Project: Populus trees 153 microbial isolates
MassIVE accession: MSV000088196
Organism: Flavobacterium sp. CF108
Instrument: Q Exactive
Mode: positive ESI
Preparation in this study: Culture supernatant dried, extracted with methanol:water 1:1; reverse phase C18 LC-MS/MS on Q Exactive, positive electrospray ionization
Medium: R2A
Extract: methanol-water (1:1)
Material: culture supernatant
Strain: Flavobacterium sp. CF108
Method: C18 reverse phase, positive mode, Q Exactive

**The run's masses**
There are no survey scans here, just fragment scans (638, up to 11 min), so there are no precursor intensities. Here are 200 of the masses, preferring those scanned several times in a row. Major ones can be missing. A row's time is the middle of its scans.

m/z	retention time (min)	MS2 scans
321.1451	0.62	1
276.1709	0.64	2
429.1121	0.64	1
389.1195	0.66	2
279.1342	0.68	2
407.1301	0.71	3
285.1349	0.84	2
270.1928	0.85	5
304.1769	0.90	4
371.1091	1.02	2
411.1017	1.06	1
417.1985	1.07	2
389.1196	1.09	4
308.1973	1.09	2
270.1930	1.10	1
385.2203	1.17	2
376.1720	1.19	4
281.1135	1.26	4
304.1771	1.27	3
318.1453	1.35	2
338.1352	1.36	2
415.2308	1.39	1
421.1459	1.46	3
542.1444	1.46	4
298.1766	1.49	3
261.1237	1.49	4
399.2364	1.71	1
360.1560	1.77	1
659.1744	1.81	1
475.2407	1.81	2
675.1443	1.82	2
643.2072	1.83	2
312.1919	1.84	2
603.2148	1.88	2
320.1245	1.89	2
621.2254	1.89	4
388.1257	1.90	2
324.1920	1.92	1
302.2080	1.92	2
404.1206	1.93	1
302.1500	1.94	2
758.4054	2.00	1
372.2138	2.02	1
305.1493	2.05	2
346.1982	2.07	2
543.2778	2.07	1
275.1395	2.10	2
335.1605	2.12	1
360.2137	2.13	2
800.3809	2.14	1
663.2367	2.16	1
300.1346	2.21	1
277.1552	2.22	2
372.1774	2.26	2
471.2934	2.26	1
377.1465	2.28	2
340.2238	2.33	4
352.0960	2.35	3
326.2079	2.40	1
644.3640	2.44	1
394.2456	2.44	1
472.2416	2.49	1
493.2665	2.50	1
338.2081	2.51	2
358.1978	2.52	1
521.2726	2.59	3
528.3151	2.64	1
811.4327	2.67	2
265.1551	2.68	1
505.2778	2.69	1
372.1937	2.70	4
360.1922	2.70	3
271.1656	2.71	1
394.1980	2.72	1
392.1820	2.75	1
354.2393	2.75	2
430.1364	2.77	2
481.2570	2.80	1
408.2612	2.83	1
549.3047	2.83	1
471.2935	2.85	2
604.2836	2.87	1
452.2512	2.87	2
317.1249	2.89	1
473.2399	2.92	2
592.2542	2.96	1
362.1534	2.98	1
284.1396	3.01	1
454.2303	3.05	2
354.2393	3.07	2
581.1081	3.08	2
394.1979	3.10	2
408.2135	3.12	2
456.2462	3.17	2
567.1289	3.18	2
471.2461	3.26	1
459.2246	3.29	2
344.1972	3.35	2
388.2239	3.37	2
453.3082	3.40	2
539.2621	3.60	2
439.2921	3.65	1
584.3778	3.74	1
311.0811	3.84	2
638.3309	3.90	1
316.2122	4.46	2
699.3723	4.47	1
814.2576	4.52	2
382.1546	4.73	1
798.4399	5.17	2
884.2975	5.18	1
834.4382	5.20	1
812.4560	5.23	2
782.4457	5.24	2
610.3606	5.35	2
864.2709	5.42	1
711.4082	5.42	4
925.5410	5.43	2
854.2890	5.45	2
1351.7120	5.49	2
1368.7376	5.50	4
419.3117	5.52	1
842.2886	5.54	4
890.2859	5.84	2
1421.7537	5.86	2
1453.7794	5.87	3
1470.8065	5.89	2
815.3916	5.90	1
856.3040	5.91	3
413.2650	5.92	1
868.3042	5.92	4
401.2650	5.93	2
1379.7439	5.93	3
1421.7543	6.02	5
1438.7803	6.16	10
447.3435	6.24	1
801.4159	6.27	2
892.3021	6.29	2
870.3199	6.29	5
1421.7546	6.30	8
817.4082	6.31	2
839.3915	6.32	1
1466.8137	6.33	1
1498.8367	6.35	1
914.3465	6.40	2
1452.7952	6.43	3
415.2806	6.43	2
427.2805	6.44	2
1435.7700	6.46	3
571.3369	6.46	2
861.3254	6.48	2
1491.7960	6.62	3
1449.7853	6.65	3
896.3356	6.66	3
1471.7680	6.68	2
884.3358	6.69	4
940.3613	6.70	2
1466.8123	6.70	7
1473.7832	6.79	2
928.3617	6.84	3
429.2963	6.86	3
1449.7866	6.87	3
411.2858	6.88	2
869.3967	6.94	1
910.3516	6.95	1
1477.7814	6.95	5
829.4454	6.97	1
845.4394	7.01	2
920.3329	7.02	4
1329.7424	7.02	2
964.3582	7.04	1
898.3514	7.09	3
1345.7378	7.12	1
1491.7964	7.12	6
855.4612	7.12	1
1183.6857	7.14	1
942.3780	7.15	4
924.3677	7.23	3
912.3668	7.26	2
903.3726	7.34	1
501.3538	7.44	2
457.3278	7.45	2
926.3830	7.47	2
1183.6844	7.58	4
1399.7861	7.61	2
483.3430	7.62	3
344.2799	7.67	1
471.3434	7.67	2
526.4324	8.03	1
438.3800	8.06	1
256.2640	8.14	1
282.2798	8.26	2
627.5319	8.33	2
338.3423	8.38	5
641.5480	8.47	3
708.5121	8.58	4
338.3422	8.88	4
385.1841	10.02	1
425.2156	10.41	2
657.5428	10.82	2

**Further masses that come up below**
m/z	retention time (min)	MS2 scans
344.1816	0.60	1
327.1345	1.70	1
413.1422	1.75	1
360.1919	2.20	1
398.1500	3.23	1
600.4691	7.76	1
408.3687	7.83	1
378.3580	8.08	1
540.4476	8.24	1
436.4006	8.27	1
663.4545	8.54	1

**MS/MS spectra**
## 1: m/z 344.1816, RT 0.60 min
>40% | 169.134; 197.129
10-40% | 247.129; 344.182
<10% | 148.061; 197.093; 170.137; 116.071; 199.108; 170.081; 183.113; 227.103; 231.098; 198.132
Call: Tentatively Pro-Val-Glu, CC(C)C(NC(=O)C1CCCN1)C(=O)NC(CCC(=O)O)C(=O)O or a related isomer (C15H25N3O6, [M+H]+).
Assigned peaks:
344.182: precursor
247.129: C10H19N2O5+
199.108: C9H15N2O3+
197.129: C10H17N2O2+
197.093: C9H13N2O3+
169.134: C9H17N2O+
148.061: C5H10NO4+
116.071: C5H10NO2+

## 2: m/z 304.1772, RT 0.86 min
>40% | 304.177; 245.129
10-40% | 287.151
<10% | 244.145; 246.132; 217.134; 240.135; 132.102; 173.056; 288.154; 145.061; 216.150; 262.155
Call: Tentatively N=C(N)NCCCC1NC(=O)C(Cc2ccccc2)NC1=O or a related isomer (C15H21N5O2, [M+H]+). Likely class: Carboxylic acids and derivatives.
Assigned peaks:
304.177: precursor
287.151: C15H19N4O2+
245.129: C14H17N2O2+
244.145: C14H18N3O+
217.134: C13H17N2O+
132.102: C6H14NO2+

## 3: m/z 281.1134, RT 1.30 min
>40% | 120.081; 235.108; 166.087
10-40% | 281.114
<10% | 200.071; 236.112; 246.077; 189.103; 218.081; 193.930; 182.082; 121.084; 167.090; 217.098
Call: Level 3: C13H16N2O5 | [M+H]+ | Asp-Phe or isomer | NC(CC(=O)O)C(=O)NC(Cc1ccccc1)C(=O)O. Belongs to Carboxylic acids and derivatives.
Assigned peaks:
281.114: precursor
246.077: C13H12NO4+
235.108: C12H15N2O3+
218.081: C12H12NO3+
217.098: C12H13N2O2+
200.071: C12H10NO2+
189.103: C11H13N2O+
166.087: C9H12NO2+
120.081: C8H10N+

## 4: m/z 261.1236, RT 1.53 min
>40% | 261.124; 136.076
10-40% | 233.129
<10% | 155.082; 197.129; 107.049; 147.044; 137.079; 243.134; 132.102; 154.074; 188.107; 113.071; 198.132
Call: Level 3: C14H16N2O3 | [M+H]+ | cyclo(tyrosyl-prolyl) or isomer | O=C1C(Cc2ccc(O)cc2)N=C(O)C2CCCN12.
Assigned peaks:
261.124: precursor
233.129: C13H17N2O2+
188.107: C12H14NO+
155.082: C7H11N2O2+
147.044: C9H7O2+
136.076: C8H10NO+
113.071: C5H9N2O+
107.049: C7H7O+

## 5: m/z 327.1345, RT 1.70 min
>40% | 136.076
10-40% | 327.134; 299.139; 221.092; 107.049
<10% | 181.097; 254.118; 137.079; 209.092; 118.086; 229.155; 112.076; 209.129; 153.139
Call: Tentatively O=C1NC(Cc2ccc(O)cc2)C(=O)NC1Cc1ccc(O)cc1 or a related isomer (C18H18N2O4, [M+H]+).
Assigned peaks:
327.134: precursor
299.139: C17H19N2O3+
254.118: C16H16NO2+
221.092: C11H13N2O3+
209.092: C10H13N2O3+
181.097: C9H13N2O2+
136.076: C8H10NO+
118.086: C5H12NO2+
107.049: C7H7O+

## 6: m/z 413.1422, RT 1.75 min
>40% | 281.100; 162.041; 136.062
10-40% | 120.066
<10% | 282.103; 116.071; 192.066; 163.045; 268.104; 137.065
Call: Level 3: C15H20N6O8 | [M+H]+ | N6-Threonylcarbamoyladenosine or isomer | CC(O)C(NC(=O)Nc1ncnc2c1ncn2C1OC(CO)C(O)C1O)C(=O)O. (Nucleosides, nucleotides, and analogues / Purine nucleosides).
Assigned peaks:
281.100: C10H13N6O4+
268.104: C10H14N5O4+
162.041: C6H4N5O+
136.062: C5H6N5+
120.066: C4H10NO3+

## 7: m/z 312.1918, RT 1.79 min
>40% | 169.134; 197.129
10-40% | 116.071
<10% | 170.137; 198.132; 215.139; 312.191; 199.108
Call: Tentatively Pro-Val-Pro, CC(C)C(NC(=O)C1CCCN1)C(=O)N1CCCC1C(=O)O or a related isomer (C15H25N3O4, [M+H]+).
Possible structures for C15H25N3O4 [M+H]+ (probability):
Pro-Val-Pro, CC(C)C(NC(=O)C1CCCN1)C(=O)N1CCCC1C(=O)O, p=30%
Val-pro-pro, CC(C)C(N)C(=O)N1CCCC1C(=O)N1CCCC1C(=O)O, p=11%
other, p=59%
Assigned peaks:
312.191: precursor
197.129: C10H17N2O2+
169.134: C9H17N2O+
116.071: C5H10NO2+

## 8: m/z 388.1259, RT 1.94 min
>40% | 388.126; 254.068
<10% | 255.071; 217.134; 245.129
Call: Tentatively Cc1cc2nc3c(=O)[nH]c(=O)nc-3n(CC(O)C(O)C(O)CO)c2cc1C#N or a related isomer (C17H17N5O6, [M+H]+). Likely class: Pteridines and derivatives.
Possible structures for C17H17N5O6 [M+H]+ (probability):
Cc1cc2nc3c(=O)[nH]c(=O)nc-3n(CC(O)C(O)C(O)CO)c2cc1C#N, p=30%
[C-]#[N+]c1cc2c(cc1C)nc1c(=O)[nH]c(=O)nc-1n2CC(O)C(O)C(O)CO, p=16%
other, p=54%
Assigned peaks:
388.126: precursor
254.068: C12H8N5O2+

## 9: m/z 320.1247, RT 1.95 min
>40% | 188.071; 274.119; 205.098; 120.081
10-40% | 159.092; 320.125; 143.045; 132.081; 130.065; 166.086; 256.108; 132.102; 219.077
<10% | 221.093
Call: Tentatively aspartyltryptophan, NC(CC(=O)O)C(=O)NC(Cc1c[nH]c2ccccc12)C(=O)O or a related isomer (C15H17N3O5, [M+H]+).
Assigned peaks:
320.125: precursor
274.119: C14H16N3O3+
256.108: C14H14N3O2+
221.093: C11H13N2O3+
219.077: C11H11N2O3+
205.098: C11H13N2O2+
188.071: C11H10NO2+
166.086: C9H12NO2+
159.092: C10H11N2+
143.045: C5H7N2O3+
132.081: C9H10N+
130.065: C9H8N+
120.081: C8H10N+

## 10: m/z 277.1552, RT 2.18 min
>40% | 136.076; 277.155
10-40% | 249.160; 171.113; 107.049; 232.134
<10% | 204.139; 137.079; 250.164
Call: Tentative: Cyclo(Tyr-Leu) (C15H20N2O3, [M+H]+), CC(C)CC1NC(=O)C(Cc2ccc(O)cc2)NC1=O, or a close isomer. Compound class: Organic acids and derivatives > Carboxylic acids and derivatives.
Assigned peaks:
277.155: precursor
249.160: C14H21N2O2+
232.134: C14H18NO2+
171.113: C8H15N2O2+
136.076: C8H10NO+
107.049: C7H7O+

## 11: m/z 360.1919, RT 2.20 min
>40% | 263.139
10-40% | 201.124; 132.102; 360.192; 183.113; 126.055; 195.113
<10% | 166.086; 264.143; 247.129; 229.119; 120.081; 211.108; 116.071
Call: Tentatively Pro-Pro-Phe, O=C(O)C(Cc1ccccc1)NC(=O)C1CCCN1C(=O)C1CCCN1 or a related isomer (C19H25N3O4, [M+H]+). Likely class: Polypeptides.
Assigned peaks:
360.192: precursor
263.139: C14H19N2O3+
229.119: C10H17N2O4+
201.124: C9H17N2O3+
195.113: C10H15N2O2+
183.113: C9H15N2O2+
166.086: C9H12NO2+
132.102: C6H14NO2+
126.055: C6H8NO2+
120.081: C8H10N+

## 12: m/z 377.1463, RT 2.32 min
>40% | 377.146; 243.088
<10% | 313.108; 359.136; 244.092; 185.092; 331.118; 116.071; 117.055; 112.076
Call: Likely Riboflavin, Cc1cc2nc3c(=O)[nH]c(=O)nc-3n(CC(O)C(O)C(O)CO)c2cc1C (C17H20N4O6, [M+H]+). Likely class: Pteridines and derivatives.
Possible structures for C17H20N4O6 [M+H]+ (probability):
Riboflavin, Cc1cc2nc3c(=O)[nH]c(=O)nc-3n(CC(O)C(O)C(O)CO)c2cc1C, p=88%
other, p=12%
Assigned peaks:
377.146: precursor
359.136: C17H19N4O5+
243.088: C12H11N4O2+ from *n1c2nc(=O)[nH]c(=O)c-2nc2cc(C)c(C)cc21
185.092: C8H13N2O3+

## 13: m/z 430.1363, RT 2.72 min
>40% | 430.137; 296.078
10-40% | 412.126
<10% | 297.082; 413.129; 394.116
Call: Tentatively O=c1[nH]c(=O)c2nc(-c3c[nH]c4ccccc34)c(=O)n(CC(O)C(O)C(O)CO)c2[nH]1 (C19H19N5O7, [M+H]+). Likely class: Pteridines and derivatives.
Possible structures for C19H19N5O7 [M+H]+ (probability):
O=c1[nH]c(=O)c2nc(-c3c[nH]c4ccccc34)c(=O)n(CC(O)C(O)C(O)CO)c2[nH]1, p=63%
other, p=37%
Assigned peaks:
430.137: precursor
412.126: C19H18N5O6+
296.078: C14H10N5O3+

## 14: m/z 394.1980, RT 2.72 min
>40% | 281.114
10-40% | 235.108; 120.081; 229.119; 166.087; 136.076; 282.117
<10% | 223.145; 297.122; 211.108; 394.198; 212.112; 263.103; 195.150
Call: Tentatively Leu-Asp-Phe, CC(C)CC(N)C(=O)NC(CC(=O)O)C(=O)NC(Cc1ccccc1)C(=O)O or a related isomer (C19H27N3O6, [M+H]+).
Assigned peaks:
394.198: precursor
281.114: C13H17N2O5+
263.103: C13H15N2O4+
235.108: C12H15N2O3+
229.119: C10H17N2O4+
223.145: C12H19N2O2+
211.108: C10H15N2O3+
195.150: C11H19N2O+
166.087: C9H12NO2+
136.076: C8H10NO+
120.081: C8H10N+

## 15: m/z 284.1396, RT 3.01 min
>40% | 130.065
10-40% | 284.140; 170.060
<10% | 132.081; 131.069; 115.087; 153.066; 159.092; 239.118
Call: Putatively cyclo(L-Trp-L-Pro) (C16H17N3O2, [M+H]+): O=C1NC(Cc2c[nH]c3ccccc23)C(=O)N2CCCC12. (Organic acids and derivatives / Carboxylic acids and derivatives).
Assigned peaks:
284.140: precursor
239.118: C15H15N2O+
170.060: C11H8NO+
159.092: C10H11N2+ tryptophan immonium
153.066: C7H9N2O2+ from *C1NC(=O)C2CCCN2C1=O
132.081: C9H10N+ from *Cc1c[nH]c2ccccc12
130.065: C9H8N+ indolylmethyl (quinolinium)
115.087: C5H11N2O+

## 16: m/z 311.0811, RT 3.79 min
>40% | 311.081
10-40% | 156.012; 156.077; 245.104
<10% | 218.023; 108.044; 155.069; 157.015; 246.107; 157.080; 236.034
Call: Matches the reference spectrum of Sulfadimethoxine. Formula C12H14N4O4S, ion [M+H]+, structure COc1cc(NS(=O)(=O)c2ccc(N)cc2)nc(OC)n1. Class: Benzenoids > Benzene and substituted derivatives.
Assigned peaks:
311.081: precursor
245.104: C12H13N4O2+
218.023: C6H8N3O4S+ from *S(=O)(=O)Nc1cc(OC)nc(OC)n1
156.077: C6H10N3O2+ from *Nc1cc(OC)nc(OC)n1
156.012: C6H6NO2S+ from *S(=O)(=O)c1ccc(N)cc1
108.044: C6H6NO+

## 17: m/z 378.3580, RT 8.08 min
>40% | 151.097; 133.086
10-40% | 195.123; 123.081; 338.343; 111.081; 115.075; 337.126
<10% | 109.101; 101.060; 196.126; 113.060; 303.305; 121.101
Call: Tentatively 2-[2-(2-pentadecoxyethoxy)ethoxy]ethanol, CCCCCCCCCCCCCCCOCCOCCOCCO or a related isomer (C21H44O4, [M+NH4]+).
Assigned peaks:
151.097: C6H15O4+
123.081: C8H11O+
121.101: C9H13+
115.075: C6H11O2+
113.060: C6H9O2+
111.081: C7H11O+
109.101: C8H13+
101.060: C5H9O2+

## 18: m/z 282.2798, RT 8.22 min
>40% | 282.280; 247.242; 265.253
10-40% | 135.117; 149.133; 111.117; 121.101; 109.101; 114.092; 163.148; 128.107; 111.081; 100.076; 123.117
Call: A weak lead: FA 18:1 amide, C18H35NO, [M+H]+.
Assigned peaks:
282.280: precursor
265.253: C18H33O+
247.242: C18H31+
149.133: C11H17+
135.117: C10H15+
128.107: C7H14NO+
123.117: C9H15+
121.101: C9H13+
114.092: C6H12NO+
111.117: C8H15+
111.081: C7H11O+
109.101: C8H13+
100.076: C5H10NO+

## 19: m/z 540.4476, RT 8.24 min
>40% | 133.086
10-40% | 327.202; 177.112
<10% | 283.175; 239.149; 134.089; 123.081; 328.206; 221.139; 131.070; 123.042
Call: Tentatively CCCCCCCCCCCCCCOCCOCCOCCOCCOCCOCCOCCO or a related isomer (C28H58O8, [M+NH4]+).
Assigned peaks:
327.202: C14H31O8+
283.175: C12H27O7+
239.149: C10H23O6+

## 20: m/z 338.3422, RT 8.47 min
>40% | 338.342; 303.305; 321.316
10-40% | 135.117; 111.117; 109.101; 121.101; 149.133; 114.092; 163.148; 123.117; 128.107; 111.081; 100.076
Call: C22H43NO, seen as [M+H]+: FA 22:1 amide.
Assigned peaks:
338.342: precursor
321.316: C22H41O+
303.305: C22H39+
163.148: C12H19+
149.133: C11H17+
135.117: C10H15+
128.107: C7H14NO+
123.117: C9H15+
121.101: C9H13+
114.092: C6H12NO+
111.117: C8H15+
109.101: C8H13+

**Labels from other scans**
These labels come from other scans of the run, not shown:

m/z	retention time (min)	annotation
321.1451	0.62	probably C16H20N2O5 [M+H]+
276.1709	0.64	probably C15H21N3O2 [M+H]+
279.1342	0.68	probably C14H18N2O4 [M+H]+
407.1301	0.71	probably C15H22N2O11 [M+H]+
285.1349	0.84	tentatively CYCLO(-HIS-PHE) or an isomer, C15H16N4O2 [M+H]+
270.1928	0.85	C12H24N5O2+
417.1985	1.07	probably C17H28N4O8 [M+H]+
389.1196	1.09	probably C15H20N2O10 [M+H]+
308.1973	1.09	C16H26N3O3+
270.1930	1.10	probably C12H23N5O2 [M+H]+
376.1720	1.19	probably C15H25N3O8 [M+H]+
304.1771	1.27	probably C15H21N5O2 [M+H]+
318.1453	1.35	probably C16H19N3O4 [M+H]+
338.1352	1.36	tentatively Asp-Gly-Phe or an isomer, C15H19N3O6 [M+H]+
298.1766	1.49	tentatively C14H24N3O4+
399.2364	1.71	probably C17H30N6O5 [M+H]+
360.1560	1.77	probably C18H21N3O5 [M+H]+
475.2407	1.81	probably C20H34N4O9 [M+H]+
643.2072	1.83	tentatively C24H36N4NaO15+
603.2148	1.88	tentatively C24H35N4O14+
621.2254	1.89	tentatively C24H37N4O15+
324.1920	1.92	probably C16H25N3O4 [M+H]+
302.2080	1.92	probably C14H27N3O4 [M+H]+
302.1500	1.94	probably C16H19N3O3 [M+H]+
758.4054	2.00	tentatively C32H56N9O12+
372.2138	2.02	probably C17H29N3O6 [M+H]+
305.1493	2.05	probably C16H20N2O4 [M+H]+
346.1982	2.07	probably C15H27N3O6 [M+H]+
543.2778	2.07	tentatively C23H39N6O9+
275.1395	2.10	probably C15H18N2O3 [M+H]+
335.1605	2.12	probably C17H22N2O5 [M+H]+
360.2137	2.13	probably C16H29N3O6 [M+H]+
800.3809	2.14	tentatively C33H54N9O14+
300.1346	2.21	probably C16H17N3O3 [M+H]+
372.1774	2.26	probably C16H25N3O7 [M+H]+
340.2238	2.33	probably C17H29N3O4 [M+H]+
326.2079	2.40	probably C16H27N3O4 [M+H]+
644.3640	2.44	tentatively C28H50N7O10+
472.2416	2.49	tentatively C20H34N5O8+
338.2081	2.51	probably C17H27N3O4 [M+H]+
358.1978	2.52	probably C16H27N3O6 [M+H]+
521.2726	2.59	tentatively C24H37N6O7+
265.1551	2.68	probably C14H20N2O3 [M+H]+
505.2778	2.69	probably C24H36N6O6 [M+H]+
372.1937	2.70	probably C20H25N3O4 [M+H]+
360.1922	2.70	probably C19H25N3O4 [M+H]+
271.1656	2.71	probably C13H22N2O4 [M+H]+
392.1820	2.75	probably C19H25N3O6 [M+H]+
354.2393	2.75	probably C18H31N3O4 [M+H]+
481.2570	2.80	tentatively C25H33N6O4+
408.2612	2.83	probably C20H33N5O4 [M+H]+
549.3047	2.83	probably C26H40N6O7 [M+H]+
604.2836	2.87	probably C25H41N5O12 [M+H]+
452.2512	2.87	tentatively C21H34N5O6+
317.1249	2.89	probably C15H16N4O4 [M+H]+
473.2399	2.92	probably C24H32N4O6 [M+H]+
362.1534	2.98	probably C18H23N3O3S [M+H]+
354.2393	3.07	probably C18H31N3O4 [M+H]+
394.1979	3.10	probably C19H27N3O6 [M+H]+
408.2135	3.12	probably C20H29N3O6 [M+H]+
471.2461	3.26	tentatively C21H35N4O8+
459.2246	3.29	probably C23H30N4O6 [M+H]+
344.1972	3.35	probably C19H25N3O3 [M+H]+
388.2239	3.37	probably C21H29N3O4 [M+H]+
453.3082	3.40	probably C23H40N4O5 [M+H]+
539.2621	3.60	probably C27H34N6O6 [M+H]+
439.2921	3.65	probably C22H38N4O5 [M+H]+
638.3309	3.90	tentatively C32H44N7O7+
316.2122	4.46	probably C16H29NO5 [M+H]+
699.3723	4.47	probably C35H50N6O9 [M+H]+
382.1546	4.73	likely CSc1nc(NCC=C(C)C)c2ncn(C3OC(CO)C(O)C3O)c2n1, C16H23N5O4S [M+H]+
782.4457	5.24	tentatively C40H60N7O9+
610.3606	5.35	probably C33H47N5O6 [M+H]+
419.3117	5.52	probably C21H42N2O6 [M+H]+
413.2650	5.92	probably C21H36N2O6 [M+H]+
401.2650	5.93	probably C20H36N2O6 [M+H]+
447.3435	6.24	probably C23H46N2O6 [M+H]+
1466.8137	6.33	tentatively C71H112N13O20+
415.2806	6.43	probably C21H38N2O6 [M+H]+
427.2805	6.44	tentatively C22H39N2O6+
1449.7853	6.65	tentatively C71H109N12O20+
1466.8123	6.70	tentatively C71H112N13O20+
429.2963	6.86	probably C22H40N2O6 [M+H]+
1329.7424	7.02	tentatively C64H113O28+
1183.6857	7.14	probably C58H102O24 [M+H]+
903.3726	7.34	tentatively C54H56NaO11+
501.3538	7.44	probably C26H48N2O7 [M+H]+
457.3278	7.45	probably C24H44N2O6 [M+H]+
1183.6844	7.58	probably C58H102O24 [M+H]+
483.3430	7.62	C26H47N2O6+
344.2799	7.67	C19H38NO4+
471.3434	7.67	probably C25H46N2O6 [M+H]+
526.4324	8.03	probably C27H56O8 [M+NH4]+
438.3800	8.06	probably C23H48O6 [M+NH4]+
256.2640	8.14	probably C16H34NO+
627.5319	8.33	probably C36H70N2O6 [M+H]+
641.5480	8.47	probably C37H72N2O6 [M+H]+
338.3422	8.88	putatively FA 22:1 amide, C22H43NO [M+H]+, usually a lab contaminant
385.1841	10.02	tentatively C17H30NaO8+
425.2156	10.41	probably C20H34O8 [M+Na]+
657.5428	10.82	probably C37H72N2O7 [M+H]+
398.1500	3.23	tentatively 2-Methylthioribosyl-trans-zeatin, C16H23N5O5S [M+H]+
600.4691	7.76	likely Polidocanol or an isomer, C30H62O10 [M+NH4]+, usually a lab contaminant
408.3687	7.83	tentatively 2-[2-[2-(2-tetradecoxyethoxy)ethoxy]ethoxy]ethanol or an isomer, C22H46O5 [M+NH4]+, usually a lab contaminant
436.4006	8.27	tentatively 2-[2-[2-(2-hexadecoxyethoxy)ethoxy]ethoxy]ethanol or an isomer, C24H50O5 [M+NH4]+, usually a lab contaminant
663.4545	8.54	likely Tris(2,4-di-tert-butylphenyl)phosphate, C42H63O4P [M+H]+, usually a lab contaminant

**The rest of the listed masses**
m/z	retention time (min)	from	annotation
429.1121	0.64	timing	probably [M+Na]+ of the molecule that gives 407.1301 (C15H22N2O11)
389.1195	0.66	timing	probably [M+H-H2O]+ of the molecule that gives 407.1301 (C15H22N2O11)
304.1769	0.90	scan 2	tentatively N=C(N)NCCCC1NC(=O)C(Cc2ccccc2)NC1=O or an isomer, C15H21N5O2 [M+H]+
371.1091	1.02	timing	probably [M+H-H2O]+ of the molecule that gives 389.1196 (C15H20N2O10)
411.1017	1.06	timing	probably [M+Na]+ of the molecule that gives 389.1196 (C15H20N2O10)
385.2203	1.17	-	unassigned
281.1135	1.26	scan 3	tentatively Asp-Phe or an isomer, C13H16N2O5 [M+H]+
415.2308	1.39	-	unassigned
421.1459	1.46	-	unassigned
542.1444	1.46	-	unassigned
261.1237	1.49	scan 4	tentatively cyclo(tyrosyl-prolyl) or an isomer, C14H16N2O3 [M+H]+
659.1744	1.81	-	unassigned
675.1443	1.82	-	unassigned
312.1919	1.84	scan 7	tentatively Pro-Val-Pro or an isomer, C15H25N3O4 [M+H]+
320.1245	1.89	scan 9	tentatively aspartyltryptophan or an isomer, C15H17N3O5 [M+H]+
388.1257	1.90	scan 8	tentatively Cc1cc2nc3c(=O)[nH]c(=O)nc-3n(CC(O)C(O)C(O)CO)c2cc1C#N or an isomer, C17H17N5O6 [M+H]+
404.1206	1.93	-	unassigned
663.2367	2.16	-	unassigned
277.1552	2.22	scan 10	tentatively Cyclo(Tyr-Leu) or an isomer, C15H20N2O3 [M+H]+
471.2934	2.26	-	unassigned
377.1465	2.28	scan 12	likely Riboflavin, C17H20N4O6 [M+H]+
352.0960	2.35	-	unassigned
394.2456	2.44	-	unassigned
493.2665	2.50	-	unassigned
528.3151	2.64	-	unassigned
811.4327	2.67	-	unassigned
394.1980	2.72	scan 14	tentatively Leu-Asp-Phe or an isomer, C19H27N3O6 [M+H]+
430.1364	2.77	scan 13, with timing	tentatively O=c1[nH]c(=O)c2nc(-c3c[nH]c4ccccc34)c(=O)n(CC(O)C(O)C(O)CO)c2[nH]1, C19H19N5O7 [M+H]+, though it may just be [M+K]+ of the molecule that gives 392.1820 (C19H25N3O6)
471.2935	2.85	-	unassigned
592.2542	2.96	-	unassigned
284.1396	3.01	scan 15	putatively cyclo(L-Trp-L-Pro), C16H17N3O2 [M+H]+
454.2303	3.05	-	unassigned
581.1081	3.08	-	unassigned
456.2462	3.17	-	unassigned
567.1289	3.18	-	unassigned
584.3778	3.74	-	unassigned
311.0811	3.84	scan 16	putatively Sulfadimethoxine, C12H14N4O4S [M+H]+, often an added standard
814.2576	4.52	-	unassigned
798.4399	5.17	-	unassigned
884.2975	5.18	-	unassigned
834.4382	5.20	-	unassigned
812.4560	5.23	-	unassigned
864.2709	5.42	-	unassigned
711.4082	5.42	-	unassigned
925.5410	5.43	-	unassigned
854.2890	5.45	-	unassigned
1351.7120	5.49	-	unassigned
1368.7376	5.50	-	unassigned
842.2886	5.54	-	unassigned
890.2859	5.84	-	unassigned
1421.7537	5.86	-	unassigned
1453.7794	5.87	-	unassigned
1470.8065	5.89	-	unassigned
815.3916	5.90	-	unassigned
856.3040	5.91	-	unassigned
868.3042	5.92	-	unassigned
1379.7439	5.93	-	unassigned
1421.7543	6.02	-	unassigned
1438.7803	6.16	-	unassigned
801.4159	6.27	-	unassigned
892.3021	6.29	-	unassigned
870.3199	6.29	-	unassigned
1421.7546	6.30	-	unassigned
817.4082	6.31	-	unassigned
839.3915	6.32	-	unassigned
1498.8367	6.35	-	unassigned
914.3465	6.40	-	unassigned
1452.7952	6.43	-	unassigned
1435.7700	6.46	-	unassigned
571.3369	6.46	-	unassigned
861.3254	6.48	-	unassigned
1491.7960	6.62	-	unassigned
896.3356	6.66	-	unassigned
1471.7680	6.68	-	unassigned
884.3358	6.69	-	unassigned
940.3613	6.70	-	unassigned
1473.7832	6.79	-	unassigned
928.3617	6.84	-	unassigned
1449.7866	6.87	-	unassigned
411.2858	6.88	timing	probably [M+H-H2O]+ of the molecule that gives 429.2963 (C22H40N2O6)
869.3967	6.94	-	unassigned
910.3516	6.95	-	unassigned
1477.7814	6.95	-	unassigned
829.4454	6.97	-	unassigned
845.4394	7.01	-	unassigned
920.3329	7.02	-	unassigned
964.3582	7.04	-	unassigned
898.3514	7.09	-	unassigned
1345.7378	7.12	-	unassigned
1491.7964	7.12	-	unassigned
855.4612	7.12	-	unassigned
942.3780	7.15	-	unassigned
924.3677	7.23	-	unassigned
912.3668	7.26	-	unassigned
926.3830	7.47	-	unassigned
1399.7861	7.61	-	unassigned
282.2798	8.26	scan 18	tentatively FA 18:1 amide, C18H35NO [M+H]+, usually a lab contaminant
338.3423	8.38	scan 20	putatively FA 22:1 amide, C22H43NO [M+H]+, usually a lab contaminant
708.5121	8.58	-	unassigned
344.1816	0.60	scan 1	tentatively Pro-Val-Glu or an isomer, C15H25N3O6 [M+H]+
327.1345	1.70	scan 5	tentatively O=C1NC(Cc2ccc(O)cc2)C(=O)NC1Cc1ccc(O)cc1 or an isomer, C18H18N2O4 [M+H]+
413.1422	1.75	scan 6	tentatively N6-Threonylcarbamoyladenosine or an isomer, C15H20N6O8 [M+H]+
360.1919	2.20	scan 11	tentatively Pro-Pro-Phe or an isomer, C19H25N3O4 [M+H]+
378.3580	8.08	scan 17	tentatively 2-[2-(2-pentadecoxyethoxy)ethoxy]ethanol or an isomer, C21H44O4 [M+NH4]+, usually a lab contaminant
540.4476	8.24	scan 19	tentatively CCCCCCCCCCCCCCOCCOCCOCCOCCOCCOCCOCCO or an isomer, C28H58O8 [M+NH4]+, usually a lab contaminant

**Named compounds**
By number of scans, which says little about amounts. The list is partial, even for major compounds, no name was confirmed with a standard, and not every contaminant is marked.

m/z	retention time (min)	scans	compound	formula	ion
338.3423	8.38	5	putatively FA 22:1 amide, usually a lab contaminant	C22H43NO	[M+H]+
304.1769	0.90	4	tentatively N=C(N)NCCCC1NC(=O)C(Cc2ccccc2)NC1=O or an isomer	C15H21N5O2	[M+H]+
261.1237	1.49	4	tentatively cyclo(tyrosyl-prolyl) or an isomer	C14H16N2O3	[M+H]+
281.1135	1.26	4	tentatively Asp-Phe or an isomer	C13H16N2O5	[M+H]+
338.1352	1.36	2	tentatively Asp-Gly-Phe or an isomer	C15H19N3O6	[M+H]+
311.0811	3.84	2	putatively Sulfadimethoxine, often an added standard	C12H14N4O4S	[M+H]+
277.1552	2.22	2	tentatively Cyclo(Tyr-Leu) or an isomer	C15H20N2O3	[M+H]+
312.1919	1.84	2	tentatively Pro-Val-Pro or an isomer	C15H25N3O4	[M+H]+
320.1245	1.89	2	tentatively aspartyltryptophan or an isomer	C15H17N3O5	[M+H]+
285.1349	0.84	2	tentatively CYCLO(-HIS-PHE) or an isomer	C15H16N4O2	[M+H]+
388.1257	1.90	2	tentatively Cc1cc2nc3c(=O)[nH]c(=O)nc-3n(CC(O)C(O)C(O)CO)c2cc1C#N or an isomer	C17H17N5O6	[M+H]+
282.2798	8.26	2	tentatively FA 18:1 amide, usually a lab contaminant	C18H35NO	[M+H]+
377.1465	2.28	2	likely Riboflavin	C17H20N4O6	[M+H]+
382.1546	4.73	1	likely CSc1nc(NCC=C(C)C)c2ncn(C3OC(CO)C(O)C3O)c2n1	C16H23N5O4S	[M+H]+
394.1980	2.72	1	tentatively Leu-Asp-Phe or an isomer	C19H27N3O6	[M+H]+
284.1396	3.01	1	putatively cyclo(L-Trp-L-Pro)	C16H17N3O2	[M+H]+
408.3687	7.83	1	tentatively 2-[2-[2-(2-tetradecoxyethoxy)ethoxy]ethoxy]ethanol or an isomer, usually a lab contaminant	C22H46O5	[M+NH4]+
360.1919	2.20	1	tentatively Pro-Pro-Phe or an isomer	C19H25N3O4	[M+H]+
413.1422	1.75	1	tentatively N6-Threonylcarbamoyladenosine or an isomer	C15H20N6O8	[M+H]+
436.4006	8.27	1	tentatively 2-[2-[2-(2-hexadecoxyethoxy)ethoxy]ethoxy]ethanol or an isomer, usually a lab contaminant	C24H50O5	[M+NH4]+
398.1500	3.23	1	tentatively 2-Methylthioribosyl-trans-zeatin	C16H23N5O5S	[M+H]+
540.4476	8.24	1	tentatively CCCCCCCCCCCCCCOCCOCCOCCOCCOCCOCCOCCO or an isomer, usually a lab contaminant	C28H58O8	[M+NH4]+
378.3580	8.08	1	tentatively 2-[2-(2-pentadecoxyethoxy)ethoxy]ethanol or an isomer, usually a lab contaminant	C21H44O4	[M+NH4]+
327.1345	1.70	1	tentatively O=C1NC(Cc2ccc(O)cc2)C(=O)NC1Cc1ccc(O)cc1 or an isomer	C18H18N2O4	[M+H]+
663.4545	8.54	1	likely Tris(2,4-di-tert-butylphenyl)phosphate, usually a lab contaminant	C42H63O4P	[M+H]+
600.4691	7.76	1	likely Polidocanol or an isomer, usually a lab contaminant	C30H62O10	[M+NH4]+
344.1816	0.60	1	tentatively Pro-Val-Glu or an isomer	C15H25N3O6	[M+H]+